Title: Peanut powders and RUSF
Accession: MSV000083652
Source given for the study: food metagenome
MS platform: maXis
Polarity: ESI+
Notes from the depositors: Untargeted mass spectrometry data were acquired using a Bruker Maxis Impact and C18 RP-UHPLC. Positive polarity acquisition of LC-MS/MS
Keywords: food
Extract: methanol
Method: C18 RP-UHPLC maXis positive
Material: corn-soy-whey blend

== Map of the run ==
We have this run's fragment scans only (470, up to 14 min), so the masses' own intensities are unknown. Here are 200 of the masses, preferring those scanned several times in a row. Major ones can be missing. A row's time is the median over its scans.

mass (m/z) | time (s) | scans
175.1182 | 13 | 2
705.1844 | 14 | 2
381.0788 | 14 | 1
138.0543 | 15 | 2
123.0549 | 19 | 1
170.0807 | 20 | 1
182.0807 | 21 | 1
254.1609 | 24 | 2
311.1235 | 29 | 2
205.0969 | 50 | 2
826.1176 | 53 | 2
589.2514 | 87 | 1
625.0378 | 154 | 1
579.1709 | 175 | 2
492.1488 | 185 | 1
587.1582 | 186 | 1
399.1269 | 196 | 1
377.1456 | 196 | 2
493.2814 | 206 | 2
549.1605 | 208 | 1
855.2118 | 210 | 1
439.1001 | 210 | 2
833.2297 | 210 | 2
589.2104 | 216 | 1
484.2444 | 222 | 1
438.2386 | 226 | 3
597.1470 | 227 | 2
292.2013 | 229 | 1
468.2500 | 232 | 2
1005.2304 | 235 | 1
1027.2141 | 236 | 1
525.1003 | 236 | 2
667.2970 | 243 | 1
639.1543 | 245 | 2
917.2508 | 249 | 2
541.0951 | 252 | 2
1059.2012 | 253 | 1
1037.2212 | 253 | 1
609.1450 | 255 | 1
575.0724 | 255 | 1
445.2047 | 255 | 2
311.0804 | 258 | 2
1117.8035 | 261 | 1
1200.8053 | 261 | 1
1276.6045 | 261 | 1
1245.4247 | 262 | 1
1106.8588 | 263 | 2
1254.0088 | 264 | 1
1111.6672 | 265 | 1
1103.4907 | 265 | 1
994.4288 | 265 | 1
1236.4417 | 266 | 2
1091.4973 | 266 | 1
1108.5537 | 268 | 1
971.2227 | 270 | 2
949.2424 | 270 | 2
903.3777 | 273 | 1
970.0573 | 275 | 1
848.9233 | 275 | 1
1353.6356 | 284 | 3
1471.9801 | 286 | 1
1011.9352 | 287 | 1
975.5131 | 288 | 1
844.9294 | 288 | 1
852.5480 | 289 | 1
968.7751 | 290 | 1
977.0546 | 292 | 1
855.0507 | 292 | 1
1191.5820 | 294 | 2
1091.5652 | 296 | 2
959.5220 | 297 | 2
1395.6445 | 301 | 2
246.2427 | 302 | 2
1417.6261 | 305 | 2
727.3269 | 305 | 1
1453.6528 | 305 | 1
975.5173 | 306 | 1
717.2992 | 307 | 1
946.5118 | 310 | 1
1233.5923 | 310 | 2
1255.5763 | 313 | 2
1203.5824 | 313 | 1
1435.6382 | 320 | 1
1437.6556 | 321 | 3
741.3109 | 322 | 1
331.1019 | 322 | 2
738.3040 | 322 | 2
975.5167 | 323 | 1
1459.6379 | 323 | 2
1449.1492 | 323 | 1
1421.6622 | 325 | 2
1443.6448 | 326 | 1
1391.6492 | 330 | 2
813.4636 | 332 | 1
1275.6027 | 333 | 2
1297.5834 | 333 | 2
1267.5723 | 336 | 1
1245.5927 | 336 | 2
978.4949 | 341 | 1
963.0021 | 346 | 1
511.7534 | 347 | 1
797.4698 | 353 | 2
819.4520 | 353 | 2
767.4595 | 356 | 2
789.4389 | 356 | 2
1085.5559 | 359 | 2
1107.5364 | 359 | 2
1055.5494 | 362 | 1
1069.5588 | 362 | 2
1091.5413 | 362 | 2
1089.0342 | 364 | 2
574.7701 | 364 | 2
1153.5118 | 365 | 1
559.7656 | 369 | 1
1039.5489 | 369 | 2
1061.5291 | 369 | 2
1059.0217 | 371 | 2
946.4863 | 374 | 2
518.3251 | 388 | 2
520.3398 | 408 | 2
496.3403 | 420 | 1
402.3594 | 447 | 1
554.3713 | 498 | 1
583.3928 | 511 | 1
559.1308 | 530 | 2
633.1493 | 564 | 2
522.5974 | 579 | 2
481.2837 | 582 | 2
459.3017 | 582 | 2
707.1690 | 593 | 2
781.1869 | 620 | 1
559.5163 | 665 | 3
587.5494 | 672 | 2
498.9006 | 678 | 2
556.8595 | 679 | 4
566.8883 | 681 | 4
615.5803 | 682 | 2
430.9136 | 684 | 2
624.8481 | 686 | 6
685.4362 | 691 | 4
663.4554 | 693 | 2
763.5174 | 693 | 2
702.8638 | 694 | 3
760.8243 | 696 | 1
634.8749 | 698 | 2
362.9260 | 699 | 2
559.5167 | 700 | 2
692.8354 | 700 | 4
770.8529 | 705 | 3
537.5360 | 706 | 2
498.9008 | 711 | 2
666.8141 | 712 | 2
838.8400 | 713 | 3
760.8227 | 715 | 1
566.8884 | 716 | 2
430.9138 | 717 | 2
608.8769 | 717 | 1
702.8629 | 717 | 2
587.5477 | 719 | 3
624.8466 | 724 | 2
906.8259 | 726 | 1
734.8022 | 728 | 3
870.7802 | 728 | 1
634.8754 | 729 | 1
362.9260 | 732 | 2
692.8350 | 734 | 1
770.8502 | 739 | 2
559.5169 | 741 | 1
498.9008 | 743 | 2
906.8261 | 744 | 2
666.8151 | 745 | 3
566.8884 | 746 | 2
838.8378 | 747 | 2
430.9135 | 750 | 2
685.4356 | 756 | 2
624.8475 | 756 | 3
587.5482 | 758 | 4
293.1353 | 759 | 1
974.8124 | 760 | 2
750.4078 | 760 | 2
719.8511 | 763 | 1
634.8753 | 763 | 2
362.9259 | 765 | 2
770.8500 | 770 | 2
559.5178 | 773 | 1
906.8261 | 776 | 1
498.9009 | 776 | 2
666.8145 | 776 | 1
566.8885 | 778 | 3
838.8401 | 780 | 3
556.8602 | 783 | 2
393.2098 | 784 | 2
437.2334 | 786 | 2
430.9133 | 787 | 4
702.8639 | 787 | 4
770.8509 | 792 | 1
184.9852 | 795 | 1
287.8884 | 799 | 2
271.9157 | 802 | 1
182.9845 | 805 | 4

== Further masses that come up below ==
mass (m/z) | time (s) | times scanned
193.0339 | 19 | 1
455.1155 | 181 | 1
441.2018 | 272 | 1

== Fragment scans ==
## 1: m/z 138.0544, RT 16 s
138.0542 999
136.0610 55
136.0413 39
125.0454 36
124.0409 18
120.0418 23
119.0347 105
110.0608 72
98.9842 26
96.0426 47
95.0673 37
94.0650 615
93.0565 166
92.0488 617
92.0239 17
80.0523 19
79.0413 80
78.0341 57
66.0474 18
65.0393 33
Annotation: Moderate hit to Trigonelline, C[n+]1cccc(C(=O)[O-])c1; C7H7NO2 as [M+H]+. The formula is firmer than the structure.
Peak formulas, by exact mass:
- 65.0393 = C5H5+ loss of C2H3NO2
- 78.0341 = C5H4N+ loss of C2H4O2
- 79.0413 = C5H5N+•
- 92.0488 = C6H6N+ loss of CH2O2
- 93.0565 = C6H7N+•
- 94.0650 = C6H8N+ loss of CO2
- 110.0608 = C6H8NO+ loss of CO
- 138.0542 = C7H8NO2+ precursor

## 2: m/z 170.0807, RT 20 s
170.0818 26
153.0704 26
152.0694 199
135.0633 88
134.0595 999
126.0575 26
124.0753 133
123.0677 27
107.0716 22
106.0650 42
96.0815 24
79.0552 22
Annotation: pyridoxine, C8H11NO3, [M+H]+, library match (level 2). SMILES Cc1ncc(CO)c(CO)c1O No standard was run, so an isomer is possible. (Organoheterocyclic compounds / Pyridines and derivatives).
Peak formulas, by exact mass:
- 96.0815 = C6H10N+ loss of C2H2O3
- 106.0650 = C7H8N+ loss of CH2O2 + H2O
- 124.0753 = C7H10NO+ loss of CH2O2
- 134.0595 = C8H8NO+ loss of 2 H2O
- 152.0694 = C8H10NO2+ loss of H2O
- 170.0818 = C8H12NO3+ precursor

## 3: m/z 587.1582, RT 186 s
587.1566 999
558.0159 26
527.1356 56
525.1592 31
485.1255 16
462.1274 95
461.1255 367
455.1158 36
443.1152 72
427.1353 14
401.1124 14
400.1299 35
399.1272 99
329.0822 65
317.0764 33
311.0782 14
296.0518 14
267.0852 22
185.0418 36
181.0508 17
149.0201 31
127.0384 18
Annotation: Tentatively Cc1occc(=O)c1OC1OC(COC(=O)CC(C)(O)CC(=O)O)C(O)C(O)C1OC1OCC(O)(CO)C1O or a related isomer (C23H32O16, [M+Na]+). Class: Saccharolipids.
Peak formulas, by exact mass:
- 127.0384 = C6H7O3+
- 149.0201 = C6H6NaO3+
- 185.0418 = C6H10NaO5+
- 267.0852 = C13H15O6+
- 329.0822 = C12H18NaO9+
- 455.1158 = C18H24NaO12+
- 525.1592 = C22H30NaO13+ loss of CH2O3
- 527.1356 = C21H28NaO14+ loss of C2H4O2
- 587.1566 = C23H32NaO16+ precursor

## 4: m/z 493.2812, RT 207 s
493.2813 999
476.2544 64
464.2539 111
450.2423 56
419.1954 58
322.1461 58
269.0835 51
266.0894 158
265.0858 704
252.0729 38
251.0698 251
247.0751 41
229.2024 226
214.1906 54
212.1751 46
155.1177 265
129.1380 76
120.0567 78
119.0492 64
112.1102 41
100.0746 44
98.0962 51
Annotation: Tentatively O=C1C2c3cc(ccc3OC2c2ccc(O)cc2)C2CC(O)=NCCCN1CCCCNCCCN2 or a related isomer (C28H36N4O4, [M+H]+).
Structure candidates for C28H36N4O4 [M+H]+, most likely first:
- O=C1C2c3cc(ccc3OC2c2ccc(O)cc2)C2CC(O)=NCCCN1CCCCNCCCN2: 35%
- O=C1CC2NCCCNCCCCN(CCCN1)C(=O)C=Cc1ccc(O)c(c1)Oc1ccc2cc1: 12%
- O=C1CC2NCCCNCCCCN(CCCN1)C(=O)C1c3c(cccc32)OC1c1ccc(O)cc1: 11%
- O=C1CC2NCCCCNCCCN(CCCN1)C(=O)C1c3cc2ccc3OC1c1ccc(O)cc1: 6%
- something else: 36%
Peak formulas, by exact mass:
- 98.0962 = C6H12N+
- 100.0746 = C5H10NO+
- 119.0492 = C8H7O+
- 120.0567 = C8H8O+•
- 129.1380 = C7H17N2+
- 155.1177 = C8H15N2O+
- 212.1751 = C11H22N3O+
- 214.1906 = C11H24N3O+
- 229.2024 = C11H25N4O+
- 247.0751 = C17H11O2+
- 251.0698 = C16H11O3+
- 265.0858 = C17H13O3+
- 419.1954 = C25H27N2O4+ loss of C3H10N2
- 464.2539 = C27H34N3O4+ loss of CH3N
- 476.2544 = C28H34N3O4+ loss of NH3
- 493.2813 = C28H37N4O4+ precursor

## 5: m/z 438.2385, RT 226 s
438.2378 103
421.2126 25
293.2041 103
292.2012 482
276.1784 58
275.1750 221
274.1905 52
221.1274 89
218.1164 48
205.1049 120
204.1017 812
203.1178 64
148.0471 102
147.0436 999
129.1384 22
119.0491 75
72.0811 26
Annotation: Neutral formula C25H31N3O4 ([M+H]+); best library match Dicoumaroyl Spermidine, SMILES O=C(C=Cc1ccc(O)cc1)NCCCCNCCCNC(=O)C=Cc1ccc(O)cc1. (Benzenoids / Benzene and substituted derivatives).
Peak formulas, by exact mass:
- 72.0811 = C4H10N+
- 119.0491 = C8H7O+ (*C=Cc1ccc(O)cc1)
- 129.1384 = C7H17N2+
- 147.0436 = C9H7O2+ coumaroyl acylium
- 203.1178 = C12H15N2O+
- 204.1017 = C12H14NO2+ (*CCCNC(=O)C=Cc1ccc(O)cc1)
- 221.1274 = C12H17N2O2+ (*NCCCNC(=O)C=Cc1ccc(O)cc1)
- 274.1905 = C16H24N3O+
- 275.1750 = C16H23N2O2+
- 292.2012 = C16H26N3O2+
- 421.2126 = C25H29N2O4+ loss of NH3
- 438.2378 = C25H32N3O4+ precursor

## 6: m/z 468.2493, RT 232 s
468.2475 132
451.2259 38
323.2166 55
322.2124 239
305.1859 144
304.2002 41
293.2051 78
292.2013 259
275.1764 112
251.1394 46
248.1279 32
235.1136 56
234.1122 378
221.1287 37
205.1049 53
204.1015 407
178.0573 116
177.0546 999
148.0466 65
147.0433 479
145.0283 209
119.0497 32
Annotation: Tentatively COc1cc(C=CC(=O)NCCCCN(CCCN)C(=O)C=Cc2ccc(O)cc2)ccc1O or a related isomer (C26H33N3O5, [M+H]+).
Structure candidates for C26H33N3O5 [M+H]+, most likely first:
- COc1cc(C=CC(=O)NCCCCN(CCCN)C(=O)C=Cc2ccc(O)cc2)ccc1O: 12%
- COc1cc(C=CC(=O)NCCCCNCCCNC(=O)C=Cc2ccc(O)cc2)ccc1O: 11%
- COc1cc(C=CC(=O)N(CCCCN)CCCNC(=O)C=Cc2ccc(O)cc2)ccc1O: 10%
- COc1cc(C=CC(=O)NCCCNCCCCNC(=O)C=Cc2ccc(O)cc2)ccc1O: 5%
- something else: 62%
Peak formulas, by exact mass:
- 145.0283 = C9H5O2+
- 147.0433 = C9H7O2+
- 177.0546 = C10H9O3+
- 204.1015 = C12H14NO2+
- 234.1122 = C13H16NO3+
- 251.1394 = C13H19N2O3+
- 275.1764 = C16H23N2O2+
- 292.2013 = C16H26N3O2+
- 304.2002 = C17H26N3O2+
- 305.1859 = C17H25N2O3+
- 322.2124 = C17H28N3O3+
- 468.2475 = C26H34N3O5+ precursor

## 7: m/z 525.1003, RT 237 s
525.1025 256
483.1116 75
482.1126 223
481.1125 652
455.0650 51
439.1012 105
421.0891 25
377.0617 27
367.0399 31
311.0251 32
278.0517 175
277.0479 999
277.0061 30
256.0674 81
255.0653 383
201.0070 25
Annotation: Likely Malonyldaidzin, O=C(O)CC(=O)OCC1OC(Oc2ccc3c(=O)c(-c4ccc(O)cc4)coc3c2)C(O)C(O)C1O or a close isomer (C24H22O12, [M+Na]+).
Structure candidates for C24H22O12 [M+Na]+, most likely first:
- Malonyldaidzin, O=C(O)CC(=O)OCC1OC(Oc2ccc3c(=O)c(-c4ccc(O)cc4)coc3c2)C(O)C(O)C1O: 43%
- O=C(O)CC(=O)OCC1OC(Oc2cc(O)c3c(=O)c(-c4ccccc4)coc3c2)C(O)C(O)C1O: 7%
- something else: 50%
Peak formulas, by exact mass:
- 255.0653 = C15H11O4+
- 481.1125 = C23H22NaO10+ loss of CO2
- 525.1025 = C24H22NaO12+ precursor

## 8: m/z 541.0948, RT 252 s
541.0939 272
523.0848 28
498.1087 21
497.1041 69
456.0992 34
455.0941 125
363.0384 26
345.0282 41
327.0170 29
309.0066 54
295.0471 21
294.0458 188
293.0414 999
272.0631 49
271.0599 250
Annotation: Likely Malonylgenistin, O=C(O)CC(=O)OCC1OC(Oc2cc(O)c3c(=O)c(-c4ccc(O)cc4)coc3c2)C(O)C(O)C1O or a close isomer (C24H22O13, [M+Na]+).
Structure candidates for C24H22O13 [M+Na]+, most likely first:
- Malonylgenistin, O=C(O)CC(=O)OCC1OC(Oc2cc(O)c3c(=O)c(-c4ccc(O)cc4)coc3c2)C(O)C(O)C1O: 23%
- O=C(O)CC(=O)OCC1OC(Oc2cc(O)c3c(=O)cc(-c4ccc(O)cc4)oc3c2)C(O)C(O)C1O: 16%
- something else: 61%
Peak formulas, by exact mass:
- 271.0599 = C15H11O5+
- 293.0414 = C15H10NaO5+
- 455.0941 = C21H20NaO10+ loss of C3H2O3
- 497.1041 = C23H22NaO11+ loss of CO2
- 541.0939 = C24H22NaO13+ precursor

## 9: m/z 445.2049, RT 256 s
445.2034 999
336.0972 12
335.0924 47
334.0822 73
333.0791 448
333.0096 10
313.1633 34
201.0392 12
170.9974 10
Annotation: Tentatively 1-Octen-3-yl primeveroside, C=CC(CCCCC)OC1OC(COC2OCC(O)C(O)C2O)C(O)C(O)C1O or a related isomer (C19H34O10, [M+Na]+). Class: Fatty Acyls.
Structure candidates for C19H34O10 [M+Na]+, most likely first:
- 1-Octen-3-yl primeveroside, C=CC(CCCCC)OC1OC(COC2OCC(O)C(O)C2O)C(O)C(O)C1O: 34%
- something else: 66%
Peak formulas, by exact mass:
- 333.0791 = C11H18NaO10+
- 335.0924 = C11H20NaO10+
- 445.2034 = C19H34NaO10+ precursor

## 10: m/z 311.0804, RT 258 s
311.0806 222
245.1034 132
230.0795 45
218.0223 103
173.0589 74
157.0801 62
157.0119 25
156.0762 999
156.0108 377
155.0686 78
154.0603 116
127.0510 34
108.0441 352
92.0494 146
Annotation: [M+H]+ of C12H14N4O4S, probably Sulfadimethoxine, COc1cc(NS(=O)(=O)c2ccc(N)cc2)nc(OC)n1.
Structure candidates for C12H14N4O4S [M+H]+, most likely first:
- Sulfadimethoxine, COc1cc(NS(=O)(=O)c2ccc(N)cc2)nc(OC)n1: 79%
- sulphamoprine, COc1cc(OC)nc(NS(=O)(=O)c2ccc(N)cc2)n1: 9%
- Sulfadoxine, COc1ncnc(NS(=O)(=O)c2ccc(N)cc2)c1OC: 5%
- something else: 7%
Peak formulas, by exact mass:
- 92.0494 = C6H6N+ (*c1ccc(N)cc1)
- 108.0441 = C6H6NO+
- 154.0603 = C6H8N3O2+ (*Nc1cc(OC)nc(OC)n1)
- 156.0108 = C6H6NO2S+ (*S(=O)(=O)c1ccc(N)cc1)
- 156.0762 = C6H10N3O2+ (*Nc1cc(OC)nc(OC)n1)
- 218.0223 = C6H8N3O4S+ (*S(=O)(=O)Nc1cc(OC)nc(OC)n1)
- 245.1034 = C12H13N4O2+ loss of H2O2S
- 311.0806 = C12H15N4O4S+ precursor

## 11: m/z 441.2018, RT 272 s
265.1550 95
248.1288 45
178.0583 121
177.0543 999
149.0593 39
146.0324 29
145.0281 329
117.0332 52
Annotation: Level 2: Diferuloyl putrescine | C24H28N2O6 | [M+H]+ | COc1cc(C=CC(=O)NCCCCNC(=O)C=Cc2ccc(O)c(OC)c2)ccc1O. Class: Phenols.
Peak formulas, by exact mass:
- 117.0332 = C8H5O+
- 145.0281 = C9H5O2+
- 149.0593 = C9H9O2+ (*C=Cc1ccc(O)c(OC)c1)
- 177.0543 = C10H9O3+ feruloyl acylium
- 248.1288 = C14H18NO3+ (*CCCCNC(=O)C=Cc1ccc(O)c(OC)c1)
- 265.1550 = C14H21N2O3+ (*NCCCCNC(=O)C=Cc1ccc(O)c(OC)c1)

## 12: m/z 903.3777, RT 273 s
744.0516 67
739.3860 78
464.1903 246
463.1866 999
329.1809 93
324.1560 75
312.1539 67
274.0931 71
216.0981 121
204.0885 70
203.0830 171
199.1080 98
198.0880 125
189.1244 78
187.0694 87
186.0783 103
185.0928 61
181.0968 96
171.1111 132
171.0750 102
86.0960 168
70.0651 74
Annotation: Comes out with scan 11, and together they fit one molecule, C24H28N2O6, as [M+H]+ there and [2M+Na]+ here. [2M+Na]+ of C24H28N2O6, probably Diferuloyl putrescine, COc1cc(C=CC(=O)NCCCCNC(=O)C=Cc2ccc(O)c(OC)c2)ccc1O. Class: Cinnamic acids and derivatives. This ion alone may not settle the call.
Peak formulas, by exact mass:
- 70.0651 = C4H8N+
- 86.0960 = C5H12N+
- 171.0750 = C7H11N2O3+
- 171.1111 = C6H16N2NaO2+
- 181.0968 = C9H13N2O2+
- 186.0783 = C11H10N2O+•
- 187.0694 = C5H12N2NaO4+
- 189.1244 = C11H18NaO+

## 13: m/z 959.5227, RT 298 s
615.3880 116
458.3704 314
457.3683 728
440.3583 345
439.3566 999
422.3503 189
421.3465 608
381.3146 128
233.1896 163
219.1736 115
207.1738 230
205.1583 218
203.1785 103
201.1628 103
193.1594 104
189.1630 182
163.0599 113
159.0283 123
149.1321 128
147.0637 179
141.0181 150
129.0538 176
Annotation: Tentatively CC1OC(OC2C(OC3C(OC4CCC5(C)C(CCC6(C)C5CC=C5C7CC(C)(CO)CC(O)C7(C)CCC56C)C4(C)CO)OC(C(=O)O)C(O)C3O)OC(CO)C(O)C2O)C(O)C(O)C1O or a related isomer (C48H78O19, [M+H]+).
Structure candidates for C48H78O19 [M+H]+, most likely first:
- CC1OC(OC2C(OC3C(OC4CCC5(C)C(CCC6(C)C5CC=C5C7CC(C)(CO)CC(O)C7(C)CCC56C)C4(C)CO)OC(C(=O)O)C(O)C3O)OC(CO)C(O)C2O)C(O)C(O)C1O: 26%
- soyasaponin A3, CC1OC(OC2C(OC3C(OC4CCC5(C)C(CCC6(C)C5CC=C5C7CC(C)(C)C(O)C(O)C7(C)CCC56C)C4(C)CO)OC(C(=O)O)C(O)C3O)OC(CO)C(O)C2O)C(O)C(O)C1O: 11%
- CC1OC(OC2C(OC3C(OC4CCC5(C)C(CCC6(C)C5CC=C5C7CC(C)(CO)C(C)C(O)C7(C)CCC56C)C4CO)OC(C(=O)O)C(O)C3O)OC(CO)C(O)C2O)C(O)C(O)C1O: 5%
- something else: 58%
Peak formulas, by exact mass:
- 129.0538 = C6H9O3+
- 141.0181 = C6H5O4+
- 149.1321 = C11H17+
- 159.0283 = C6H7O5+
- 163.0599 = C6H11O5+
- 189.1630 = C14H21+
- 193.1594 = C13H21O+
- 201.1628 = C15H21+
- 203.1785 = C15H23+
- 205.1583 = C14H21O+
- 207.1738 = C14H23O+
- 219.1736 = C15H23O+
- 233.1896 = C16H25O+
- 381.3146 = C27H41O+
- 421.3465 = C30H45O+
- 439.3566 = C30H47O2+
- 457.3683 = C30H49O3+
- 615.3880 = C36H55O8+

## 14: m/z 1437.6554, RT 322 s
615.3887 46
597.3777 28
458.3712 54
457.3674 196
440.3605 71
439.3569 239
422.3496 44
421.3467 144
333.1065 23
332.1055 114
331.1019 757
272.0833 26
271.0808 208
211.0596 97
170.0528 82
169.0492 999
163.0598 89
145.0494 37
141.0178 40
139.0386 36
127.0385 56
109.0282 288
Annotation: soyasaponin Ab, C67H104O33, [M+H]+, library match (level 2). SMILES C12(C)CCC(OC3OC(C(=O)O)C(O)C(O)C3OC3OC(CO)C(O)C(O)C3OC3OC(CO)C(O)C(O)C3O)C(C)(CO)C1CCC1(C)C2CC=C2C3CC(C)(C)C(O)C(OC4OCC(O)C(OC5OC(COC(C)=O)C(OC(C)=O)C(OC(C)=O)C5OC(C)=O)C4O)C3(C)CCC21C Isomers are not excluded.

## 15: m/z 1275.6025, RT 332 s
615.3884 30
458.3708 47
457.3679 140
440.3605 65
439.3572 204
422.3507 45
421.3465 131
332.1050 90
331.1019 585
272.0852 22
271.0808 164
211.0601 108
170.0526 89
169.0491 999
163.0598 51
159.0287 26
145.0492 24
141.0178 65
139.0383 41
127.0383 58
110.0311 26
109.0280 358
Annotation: Likely Soyasaponin Af, CC(=O)OCC1OC(OC2C(O)COC(OC3C(O)C(C)(C)CC4C5=CCC6C7(C)CCC(OC8OC(C(=O)O)C(O)C(O)C8OC8OC(CO)C(O)C(O)C8O)C(C)(CO)C7CCC6(C)C5(C)CCC43C)C2O)C(OC(C)=O)C(OC(C)=O)C1OC(C)=O or a close isomer (C61H94O28, [M+H]+). Class: Organooxygen compounds.
Peak formulas, by exact mass:
- 109.0280 = C6H5O2+
- 127.0383 = C6H7O3+
- 139.0383 = C7H7O3+
- 141.0178 = C6H5O4+
- 163.0598 = C6H11O5+
- 169.0491 = C8H9O4+
- 211.0601 = C10H11O5+
- 271.0808 = C12H15O7+
- 331.1019 = C14H19O9+
- 421.3465 = C30H45O+
- 439.3572 = C30H47O2+
- 457.3679 = C30H49O3+

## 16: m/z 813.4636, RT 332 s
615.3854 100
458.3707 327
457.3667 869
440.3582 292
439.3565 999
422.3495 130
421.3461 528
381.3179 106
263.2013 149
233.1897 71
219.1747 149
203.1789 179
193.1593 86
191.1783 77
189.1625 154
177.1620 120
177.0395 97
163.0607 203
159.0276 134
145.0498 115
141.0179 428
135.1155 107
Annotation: Tentatively Kudzusaponin SA1, CC1(C)CC2C3=CCC4C5(C)CCC(OC6OC(C(=O)O)C(O)C(O)C6OC6OC(CO)C(O)C(O)C6O)C(C)(CO)C5CCC4(C)C3(C)CCC2(C)C(O)C1O or a related isomer (C42H68O15, [M+H]+).
Structure candidates for C42H68O15 [M+H]+, most likely first:
- Kudzusaponin SA1, CC1(C)CC2C3=CCC4C5(C)CCC(OC6OC(C(=O)O)C(O)C(O)C6OC6OC(CO)C(O)C(O)C6O)C(C)(CO)C5CCC4(C)C3(C)CCC2(C)C(O)C1O: 35%
- CC1(CO)CCC2(CO)C(O)CC3(C)C(=CCC4C5(C)CCC(OC6OC(C(=O)O)C(O)C(OC7OC(CO)C(O)C(O)C7O)C6O)C(C)(C)C5CCC43C)C2C1: 4%
- CC1(CO)CC(O)C2(C)CCC3(C)C(=CCC4C5(C)CCC(OC6OC(C(=O)O)C(O)C(O)C6OC6OC(CO)C(O)C(O)C6O)C(C)(CO)C5CCC43C)C2C1: 4%
- something else: 57%
Peak formulas, by exact mass:
- 141.0179 = C6H5O4+
- 145.0498 = C6H9O4+
- 159.0276 = C6H7O5+
- 163.0607 = C6H11O5+
- 177.0395 = C6H9O6+
- 189.1625 = C14H21+
- 191.1783 = C14H23+
- 193.1593 = C13H21O+
- 203.1789 = C15H23+
- 219.1747 = C15H23O+
- 233.1897 = C16H25O+
- 263.2013 = C17H27O2+
- 421.3461 = C30H45O+
- 439.3565 = C30H47O2+
- 457.3667 = C30H49O3+
- 615.3854 = C36H55O8+

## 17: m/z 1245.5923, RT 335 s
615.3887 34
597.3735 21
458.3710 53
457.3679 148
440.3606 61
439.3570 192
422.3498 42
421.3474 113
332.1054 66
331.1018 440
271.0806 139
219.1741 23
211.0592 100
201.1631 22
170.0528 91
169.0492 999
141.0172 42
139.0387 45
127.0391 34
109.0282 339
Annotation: Tentatively Soyasaponin Ah, CC(=O)OCC1OC(OC2C(O)COC(OC3C(O)C(C)(C)CC4C5=CCC6C7(C)CCC(OC8OC(C(=O)O)C(O)C(O)C8OC8OCC(O)C(O)C8O)C(C)(CO)C7CCC6(C)C5(C)CCC43C)C2O)C(OC(C)=O)C(OC(C)=O)C1OC(C)=O or a related isomer (C60H92O27, [M+H]+).
Peak formulas, by exact mass:
- 109.0282 = C6H5O2+
- 139.0387 = C7H7O3+
- 141.0172 = C6H5O4+
- 169.0492 = C8H9O4+
- 211.0592 = C10H11O5+
- 271.0806 = C12H15O7+
- 331.1018 = C14H19O9+
- 421.3474 = C30H45O+
- 439.3570 = C30H47O2+
- 457.3679 = C30H49O3+

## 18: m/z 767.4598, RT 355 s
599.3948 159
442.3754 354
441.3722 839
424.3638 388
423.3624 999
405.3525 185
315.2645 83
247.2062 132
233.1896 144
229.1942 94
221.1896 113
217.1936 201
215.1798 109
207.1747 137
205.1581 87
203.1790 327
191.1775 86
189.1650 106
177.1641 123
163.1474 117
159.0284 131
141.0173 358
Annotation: Likely Soyasaponin IV, CC1(C)CC(O)C2(C)CCC3(C)C(=CCC4C5(C)CCC(OC6OC(C(=O)O)C(O)C(O)C6OC6OCC(O)C(O)C6O)C(C)(CO)C5CCC43C)C2C1 or a close isomer (C41H66O13, [M+H]+).
Structure candidates for C41H66O13 [M+H]+, most likely first:
- Soyasaponin IV, CC1(C)CC(O)C2(C)CCC3(C)C(=CCC4C5(C)CCC(OC6OC(C(=O)O)C(O)C(O)C6OC6OCC(O)C(O)C6O)C(C)(CO)C5CCC43C)C2C1: 31%
- CC1(C)CC(O)C2(C)CCC3(C)C(=CCC4C5(C)CCC(OC6OC(C(=O)O)C(O)C(O)C6OC6OC(CO)C(O)C6O)C(C)(CO)C5CCC43C)C2C1: 5%
- something else: 64%
Peak formulas, by exact mass:
- 141.0173 = C6H5O4+
- 159.0284 = C6H7O5+
- 163.1474 = C12H19+
- 177.1641 = C13H21+
- 203.1790 = C15H23+
- 205.1581 = C14H21O+
- 207.1747 = C14H23O+
- 215.1798 = C16H23+
- 217.1936 = C16H25+
- 221.1896 = C15H25O+
- 229.1942 = C17H25+
- 233.1896 = C16H25O+
- 247.2062 = C17H27O+
- 405.3525 = C30H45+
- 423.3624 = C30H47O+
- 441.3722 = C30H49O2+
- 599.3948 = C36H55O7+

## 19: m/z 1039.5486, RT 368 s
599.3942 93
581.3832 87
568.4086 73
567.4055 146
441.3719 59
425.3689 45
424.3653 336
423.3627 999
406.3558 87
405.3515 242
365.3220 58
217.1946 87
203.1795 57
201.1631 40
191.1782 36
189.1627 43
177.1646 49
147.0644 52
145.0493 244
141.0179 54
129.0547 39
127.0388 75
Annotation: Likely 3-Rha(1-2)Ara(1-2)GluA-22-DDMP Soyasaponenol B (NMR), CC1=C(O)C(=O)CC(OC2CC(C)(C)CC3C4=CCC5C6(C)CCC(OC7OC(C(=O)O)C(O)C(O)C7OC7OCC(O)C(O)C7OC7OC(C)C(O)C(O)C7O)C(C)(CO)C6CCC5(C)C4(C)CCC23C)O1 or a close isomer (C53H82O20, [M+H]+). Class: Organooxygen compounds.
Peak formulas, by exact mass:
- 127.0388 = C6H7O3+
- 141.0179 = C6H5O4+
- 145.0493 = C6H9O4+
- 147.0644 = C6H11O4+
- 189.1627 = C14H21+
- 201.1631 = C15H21+
- 203.1795 = C15H23+
- 217.1946 = C16H25+
- 365.3220 = C27H41+
- 405.3515 = C30H45+
- 423.3627 = C30H47O+
- 441.3719 = C30H49O2+
- 581.3832 = C36H53O6+
- 599.3942 = C36H55O7+

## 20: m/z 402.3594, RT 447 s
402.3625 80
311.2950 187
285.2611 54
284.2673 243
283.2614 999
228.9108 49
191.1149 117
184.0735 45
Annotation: Tentatively 2-hexadecanoyloxyethyl-bis(2-hydroxyethyl)-methylazanium, CCCCCCCCCCCCCCCC(=O)OCC[N+](C)(CCO)CCO or a related isomer (C23H48NO4, [M]+).
Peak formulas, by exact mass:
- 283.2614 = C18H35O2+
- 311.2950 = C20H39O2+ loss of C3H9NO2

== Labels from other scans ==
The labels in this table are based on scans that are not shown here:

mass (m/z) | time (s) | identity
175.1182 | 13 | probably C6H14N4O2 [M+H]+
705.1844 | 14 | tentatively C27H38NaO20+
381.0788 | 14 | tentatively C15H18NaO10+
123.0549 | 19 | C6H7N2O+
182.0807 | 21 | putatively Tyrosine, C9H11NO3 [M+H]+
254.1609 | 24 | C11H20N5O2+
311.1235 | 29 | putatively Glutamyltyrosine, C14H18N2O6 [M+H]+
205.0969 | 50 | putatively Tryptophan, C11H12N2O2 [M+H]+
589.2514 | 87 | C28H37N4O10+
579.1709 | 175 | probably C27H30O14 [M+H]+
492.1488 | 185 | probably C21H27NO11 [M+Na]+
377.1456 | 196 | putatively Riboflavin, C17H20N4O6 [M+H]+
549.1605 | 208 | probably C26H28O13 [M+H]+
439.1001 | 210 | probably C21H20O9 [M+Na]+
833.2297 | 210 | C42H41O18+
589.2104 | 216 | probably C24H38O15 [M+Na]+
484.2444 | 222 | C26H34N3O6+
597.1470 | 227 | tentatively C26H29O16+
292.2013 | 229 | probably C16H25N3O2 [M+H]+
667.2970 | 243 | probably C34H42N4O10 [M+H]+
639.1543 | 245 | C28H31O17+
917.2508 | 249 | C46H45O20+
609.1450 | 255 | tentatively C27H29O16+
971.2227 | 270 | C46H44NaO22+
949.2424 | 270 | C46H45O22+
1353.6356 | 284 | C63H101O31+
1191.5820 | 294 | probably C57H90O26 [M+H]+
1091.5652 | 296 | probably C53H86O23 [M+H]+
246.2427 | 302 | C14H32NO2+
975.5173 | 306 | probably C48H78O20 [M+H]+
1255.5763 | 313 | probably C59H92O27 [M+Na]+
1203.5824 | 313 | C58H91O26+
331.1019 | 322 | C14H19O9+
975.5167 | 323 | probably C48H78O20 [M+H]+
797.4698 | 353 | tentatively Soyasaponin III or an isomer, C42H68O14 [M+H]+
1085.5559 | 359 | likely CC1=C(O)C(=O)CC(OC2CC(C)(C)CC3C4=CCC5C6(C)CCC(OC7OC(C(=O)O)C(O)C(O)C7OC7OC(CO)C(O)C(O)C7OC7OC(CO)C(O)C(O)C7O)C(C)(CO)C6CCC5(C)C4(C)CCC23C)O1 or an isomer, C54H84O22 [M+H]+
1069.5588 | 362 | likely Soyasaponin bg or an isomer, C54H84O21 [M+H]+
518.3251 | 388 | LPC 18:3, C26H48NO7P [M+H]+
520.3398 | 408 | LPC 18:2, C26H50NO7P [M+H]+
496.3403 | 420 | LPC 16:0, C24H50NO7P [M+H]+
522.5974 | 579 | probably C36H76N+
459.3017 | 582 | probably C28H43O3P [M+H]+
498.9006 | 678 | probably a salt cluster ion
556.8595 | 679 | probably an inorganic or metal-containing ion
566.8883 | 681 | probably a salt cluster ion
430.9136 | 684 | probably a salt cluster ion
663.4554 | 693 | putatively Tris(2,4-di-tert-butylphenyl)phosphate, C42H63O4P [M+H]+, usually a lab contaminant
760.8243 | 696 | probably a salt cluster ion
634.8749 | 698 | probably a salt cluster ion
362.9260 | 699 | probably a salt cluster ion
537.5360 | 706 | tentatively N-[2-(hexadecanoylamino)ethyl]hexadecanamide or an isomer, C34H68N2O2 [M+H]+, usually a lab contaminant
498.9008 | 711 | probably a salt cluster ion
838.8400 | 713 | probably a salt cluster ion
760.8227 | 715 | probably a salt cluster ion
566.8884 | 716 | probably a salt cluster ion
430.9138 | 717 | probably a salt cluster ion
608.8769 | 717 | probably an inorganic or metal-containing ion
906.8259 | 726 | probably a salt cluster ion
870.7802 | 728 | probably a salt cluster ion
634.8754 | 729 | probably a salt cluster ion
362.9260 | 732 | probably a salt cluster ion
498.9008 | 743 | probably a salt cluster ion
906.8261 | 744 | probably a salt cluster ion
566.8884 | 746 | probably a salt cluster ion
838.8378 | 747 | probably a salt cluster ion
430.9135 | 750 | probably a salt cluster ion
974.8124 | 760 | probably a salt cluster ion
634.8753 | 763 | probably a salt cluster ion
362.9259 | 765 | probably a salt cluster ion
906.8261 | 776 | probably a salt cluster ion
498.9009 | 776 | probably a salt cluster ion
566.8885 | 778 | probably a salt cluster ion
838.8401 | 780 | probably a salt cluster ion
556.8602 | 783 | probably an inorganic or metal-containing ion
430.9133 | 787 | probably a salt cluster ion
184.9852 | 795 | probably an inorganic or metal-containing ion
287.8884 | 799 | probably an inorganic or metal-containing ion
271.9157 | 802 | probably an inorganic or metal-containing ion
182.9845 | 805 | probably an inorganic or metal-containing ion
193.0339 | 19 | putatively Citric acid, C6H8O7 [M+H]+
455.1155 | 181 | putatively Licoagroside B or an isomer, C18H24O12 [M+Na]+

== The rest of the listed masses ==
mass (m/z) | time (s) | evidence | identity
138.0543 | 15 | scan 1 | tentatively Trigonelline or an isomer, C7H7NO2 [M+H]+
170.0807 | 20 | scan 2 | putatively pyridoxine, C8H11NO3 [M+H]+
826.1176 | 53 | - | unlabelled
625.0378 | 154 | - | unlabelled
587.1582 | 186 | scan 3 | tentatively Cc1occc(=O)c1OC1OC(COC(=O)CC(C)(O)CC(=O)O)C(O)C(O)C1OC1OCC(O)(CO)C1O or an isomer, C23H32O16 [M+Na]+
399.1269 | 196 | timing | probably [M+Na]+ of the molecule that gives 377.1456 (putatively Riboflavin)
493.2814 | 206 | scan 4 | tentatively O=C1C2c3cc(ccc3OC2c2ccc(O)cc2)C2CC(O)=NCCCN1CCCCNCCCN2 or an isomer, C28H36N4O4 [M+H]+
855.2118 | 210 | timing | probably [2M+Na]+ of the molecule that gives 439.1001 (C21H20O9)
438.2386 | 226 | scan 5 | putatively Dicoumaroyl Spermidine, C25H31N3O4 [M+H]+
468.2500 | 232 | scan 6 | tentatively COc1cc(C=CC(=O)NCCCCN(CCCN)C(=O)C=Cc2ccc(O)cc2)ccc1O or an isomer, C26H33N3O5 [M+H]+
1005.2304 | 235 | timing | probably [2M+H]+ of the molecule that gives 525.1003 (likely Malonyldaidzin or an isomer)
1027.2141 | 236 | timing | probably [2M+Na]+ of the molecule that gives 525.1003 (likely Malonyldaidzin or an isomer)
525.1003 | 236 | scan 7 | likely Malonyldaidzin or an isomer, C24H22O12 [M+Na]+
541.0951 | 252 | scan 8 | likely Malonylgenistin or an isomer, C24H22O13 [M+Na]+
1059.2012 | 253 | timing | probably [2M+Na]+ of the molecule that gives 541.0951 (likely Malonylgenistin or an isomer)
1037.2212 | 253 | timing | probably [2M+H]+ of the molecule that gives 541.0951 (likely Malonylgenistin or an isomer)
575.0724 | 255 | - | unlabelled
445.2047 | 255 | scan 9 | tentatively 1-Octen-3-yl primeveroside or an isomer, C19H34O10 [M+Na]+
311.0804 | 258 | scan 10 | likely Sulfadimethoxine, C12H14N4O4S [M+H]+, often an added standard
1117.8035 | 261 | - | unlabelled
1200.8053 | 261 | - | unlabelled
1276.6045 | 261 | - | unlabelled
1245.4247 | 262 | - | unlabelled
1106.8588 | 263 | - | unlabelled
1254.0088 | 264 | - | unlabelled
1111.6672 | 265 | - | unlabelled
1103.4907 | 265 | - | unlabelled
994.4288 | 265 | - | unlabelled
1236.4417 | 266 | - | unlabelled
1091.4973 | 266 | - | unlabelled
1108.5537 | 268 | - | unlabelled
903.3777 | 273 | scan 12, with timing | probably [2M+Na]+ of the molecule that gives 441.2018 (putatively Diferuloyl putrescine)
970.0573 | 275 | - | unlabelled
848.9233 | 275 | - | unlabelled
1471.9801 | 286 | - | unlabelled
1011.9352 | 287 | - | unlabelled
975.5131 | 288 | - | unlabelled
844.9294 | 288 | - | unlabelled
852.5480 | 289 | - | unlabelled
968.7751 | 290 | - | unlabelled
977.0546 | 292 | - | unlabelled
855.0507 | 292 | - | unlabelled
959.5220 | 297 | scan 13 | tentatively CC1OC(OC2C(OC3C(OC4CCC5(C)C(CCC6(C)C5CC=C5C7CC(C)(CO)CC(O)C7(C)CCC56C)C4(C)CO)OC(C(=O)O)C(O)C3O)OC(CO)C(O)C2O)C(O)C(O)C1O or an isomer, C48H78O19 [M+H]+
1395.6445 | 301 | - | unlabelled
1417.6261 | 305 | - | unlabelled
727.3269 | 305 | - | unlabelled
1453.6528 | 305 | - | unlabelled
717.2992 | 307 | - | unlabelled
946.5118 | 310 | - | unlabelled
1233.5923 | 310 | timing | probably [M+H]+ of the molecule that gives 1255.5763 (C59H92O27)
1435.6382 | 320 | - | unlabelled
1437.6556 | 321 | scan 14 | putatively soyasaponin Ab or an isomer, C67H104O33 [M+H]+
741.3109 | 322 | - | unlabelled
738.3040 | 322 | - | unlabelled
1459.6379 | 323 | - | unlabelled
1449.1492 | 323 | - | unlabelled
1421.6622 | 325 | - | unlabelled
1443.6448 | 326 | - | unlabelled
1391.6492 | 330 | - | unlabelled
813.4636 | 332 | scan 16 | tentatively Kudzusaponin SA1 or an isomer, C42H68O15 [M+H]+
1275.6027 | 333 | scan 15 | likely Soyasaponin Af or an isomer, C61H94O28 [M+H]+
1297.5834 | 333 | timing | probably [M+Na]+ of the molecule that gives 1275.6027 (likely Soyasaponin Af or an isomer)
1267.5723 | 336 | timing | probably [M+Na]+ of the molecule that gives 1245.5927 (tentatively Soyasaponin Ah or an isomer)
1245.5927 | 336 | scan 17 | tentatively Soyasaponin Ah or an isomer, C60H92O27 [M+H]+
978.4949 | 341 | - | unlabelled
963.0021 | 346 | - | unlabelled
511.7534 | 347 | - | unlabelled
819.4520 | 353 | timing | probably [M+Na]+ of the molecule that gives 797.4698 (tentatively Soyasaponin III or an isomer)
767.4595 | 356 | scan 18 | likely Soyasaponin IV or an isomer, C41H66O13 [M+H]+
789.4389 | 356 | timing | probably [M+Na]+ of the molecule that gives 767.4595 (likely Soyasaponin IV or an isomer)
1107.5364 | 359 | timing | probably [M+Na]+ of the molecule that gives 1085.5559 (C54H84O22)
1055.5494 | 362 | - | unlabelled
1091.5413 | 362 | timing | probably [M+Na]+ of the molecule that gives 1069.5588 (likely Soyasaponin bg or an isomer)
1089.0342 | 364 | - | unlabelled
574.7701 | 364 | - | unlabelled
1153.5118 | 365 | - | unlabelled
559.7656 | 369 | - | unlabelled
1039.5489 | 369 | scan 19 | likely 3-Rha(1-2)Ara(1-2)GluA-22-DDMP Soyasaponenol B (NMR) or an isomer, C53H82O20 [M+H]+
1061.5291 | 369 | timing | probably [M+Na]+ of the molecule that gives 1039.5489 (C53H82O20)
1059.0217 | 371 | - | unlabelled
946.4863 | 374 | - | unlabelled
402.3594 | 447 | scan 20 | tentatively 2-hexadecanoyloxyethyl-bis(2-hydroxyethyl)-methylazanium or an isomer, C23H48NO4 [M]+, usually a lab contaminant
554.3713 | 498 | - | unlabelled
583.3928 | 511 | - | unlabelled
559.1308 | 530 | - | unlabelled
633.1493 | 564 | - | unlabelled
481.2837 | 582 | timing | probably [M+Na]+ of the molecule that gives 459.3017 (C28H43O3P)
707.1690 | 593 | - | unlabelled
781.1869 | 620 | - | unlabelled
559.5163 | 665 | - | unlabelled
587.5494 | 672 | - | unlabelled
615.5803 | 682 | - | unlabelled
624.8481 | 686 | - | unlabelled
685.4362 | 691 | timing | probably [M+Na]+ of the molecule that gives 663.4554 (putatively Tris(2,4-di-tert-butylphenyl)phosphate), usually a lab contaminant
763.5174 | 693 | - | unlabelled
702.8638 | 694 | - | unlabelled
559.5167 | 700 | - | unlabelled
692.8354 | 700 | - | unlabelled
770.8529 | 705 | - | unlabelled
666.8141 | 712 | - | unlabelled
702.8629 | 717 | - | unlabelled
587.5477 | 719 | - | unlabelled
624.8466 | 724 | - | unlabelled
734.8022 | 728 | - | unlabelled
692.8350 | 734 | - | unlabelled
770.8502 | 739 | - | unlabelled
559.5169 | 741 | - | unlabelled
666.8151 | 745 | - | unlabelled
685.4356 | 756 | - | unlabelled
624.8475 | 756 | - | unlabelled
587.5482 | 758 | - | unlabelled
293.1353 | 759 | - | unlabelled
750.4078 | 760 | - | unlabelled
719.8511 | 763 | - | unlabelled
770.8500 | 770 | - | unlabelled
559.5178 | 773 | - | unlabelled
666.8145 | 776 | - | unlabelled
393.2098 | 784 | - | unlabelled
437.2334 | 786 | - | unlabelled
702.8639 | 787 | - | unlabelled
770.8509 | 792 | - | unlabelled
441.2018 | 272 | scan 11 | putatively Diferuloyl putrescine, C24H28N2O6 [M+H]+

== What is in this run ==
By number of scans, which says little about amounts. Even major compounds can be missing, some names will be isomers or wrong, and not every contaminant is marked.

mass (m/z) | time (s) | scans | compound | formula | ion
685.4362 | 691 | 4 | putatively Tris(2,4-di-tert-butylphenyl)phosphate, usually a lab contaminant | C42H63O4P | probably [M+Na]+
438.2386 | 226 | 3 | putatively Dicoumaroyl Spermidine | C25H31N3O4 | [M+H]+
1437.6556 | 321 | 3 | putatively soyasaponin Ab or an isomer | C67H104O33 | [M+H]+
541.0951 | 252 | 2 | likely Malonylgenistin or an isomer | C24H22O13 | [M+Na]+
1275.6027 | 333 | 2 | likely Soyasaponin Af or an isomer | C61H94O28 | [M+H]+
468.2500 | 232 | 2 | tentatively COc1cc(C=CC(=O)NCCCCN(CCCN)C(=O)C=Cc2ccc(O)cc2)ccc1O or an isomer | C26H33N3O5 | [M+H]+
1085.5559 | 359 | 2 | likely CC1=C(O)C(=O)CC(OC2CC(C)(C)CC3C4=CCC5C6(C)CCC(OC7OC(C(=O)O)C(O)C(O)C7OC7OC(CO)C(O)C(O)C7OC7OC(CO)C(O)C(O)C7O)C(C)(CO)C6CCC5(C)C4(C)CCC23C)O1 or an isomer | C54H84O22 | [M+H]+
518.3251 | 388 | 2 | LPC 18:3 | C26H48NO7P | [M+H]+
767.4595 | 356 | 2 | likely Soyasaponin IV or an isomer | C41H66O13 | [M+H]+
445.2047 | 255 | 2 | tentatively 1-Octen-3-yl primeveroside or an isomer | C19H34O10 | [M+Na]+
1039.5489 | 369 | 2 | likely 3-Rha(1-2)Ara(1-2)GluA-22-DDMP Soyasaponenol B (NMR) or an isomer | C53H82O20 | [M+H]+
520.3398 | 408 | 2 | LPC 18:2 | C26H50NO7P | [M+H]+
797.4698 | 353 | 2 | tentatively Soyasaponin III or an isomer | C42H68O14 | [M+H]+
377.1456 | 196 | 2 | putatively Riboflavin | C17H20N4O6 | [M+H]+
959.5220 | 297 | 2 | tentatively CC1OC(OC2C(OC3C(OC4CCC5(C)C(CCC6(C)C5CC=C5C7CC(C)(CO)CC(O)C7(C)CCC56C)C4(C)CO)OC(C(=O)O)C(O)C3O)OC(CO)C(O)C2O)C(O)C(O)C1O or an isomer | C48H78O19 | [M+H]+
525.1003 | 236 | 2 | likely Malonyldaidzin or an isomer | C24H22O12 | [M+Na]+
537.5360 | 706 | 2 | tentatively N-[2-(hexadecanoylamino)ethyl]hexadecanamide or an isomer, usually a lab contaminant | C34H68N2O2 | [M+H]+
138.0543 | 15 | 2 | tentatively Trigonelline or an isomer | C7H7NO2 | [M+H]+
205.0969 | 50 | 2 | putatively Tryptophan | C11H12N2O2 | [M+H]+
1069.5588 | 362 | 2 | likely Soyasaponin bg or an isomer | C54H84O21 | [M+H]+
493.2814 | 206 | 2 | tentatively O=C1C2c3cc(ccc3OC2c2ccc(O)cc2)C2CC(O)=NCCCN1CCCCNCCCN2 or an isomer | C28H36N4O4 | [M+H]+
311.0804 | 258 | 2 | likely Sulfadimethoxine, often an added standard | C12H14N4O4S | [M+H]+
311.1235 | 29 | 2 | putatively Glutamyltyrosine | C14H18N2O6 | [M+H]+
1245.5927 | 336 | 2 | tentatively Soyasaponin Ah or an isomer | C60H92O27 | [M+H]+
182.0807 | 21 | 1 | putatively Tyrosine | C9H11NO3 | [M+H]+
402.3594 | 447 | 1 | tentatively 2-hexadecanoyloxyethyl-bis(2-hydroxyethyl)-methylazanium or an isomer, usually a lab contaminant | C23H48NO4 | [M]+
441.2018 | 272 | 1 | putatively Diferuloyl putrescine | C24H28N2O6 | [M+H]+
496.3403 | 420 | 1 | LPC 16:0 | C24H50NO7P | [M+H]+
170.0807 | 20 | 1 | putatively pyridoxine | C8H11NO3 | [M+H]+
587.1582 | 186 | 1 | tentatively Cc1occc(=O)c1OC1OC(COC(=O)CC(C)(O)CC(=O)O)C(O)C(O)C1OC1OCC(O)(CO)C1O or an isomer | C23H32O16 | [M+Na]+
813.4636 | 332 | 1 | tentatively Kudzusaponin SA1 or an isomer | C42H68O15 | [M+H]+
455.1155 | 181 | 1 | putatively Licoagroside B or an isomer | C18H24O12 | [M+Na]+
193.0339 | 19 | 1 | putatively Citric acid | C6H8O7 | [M+H]+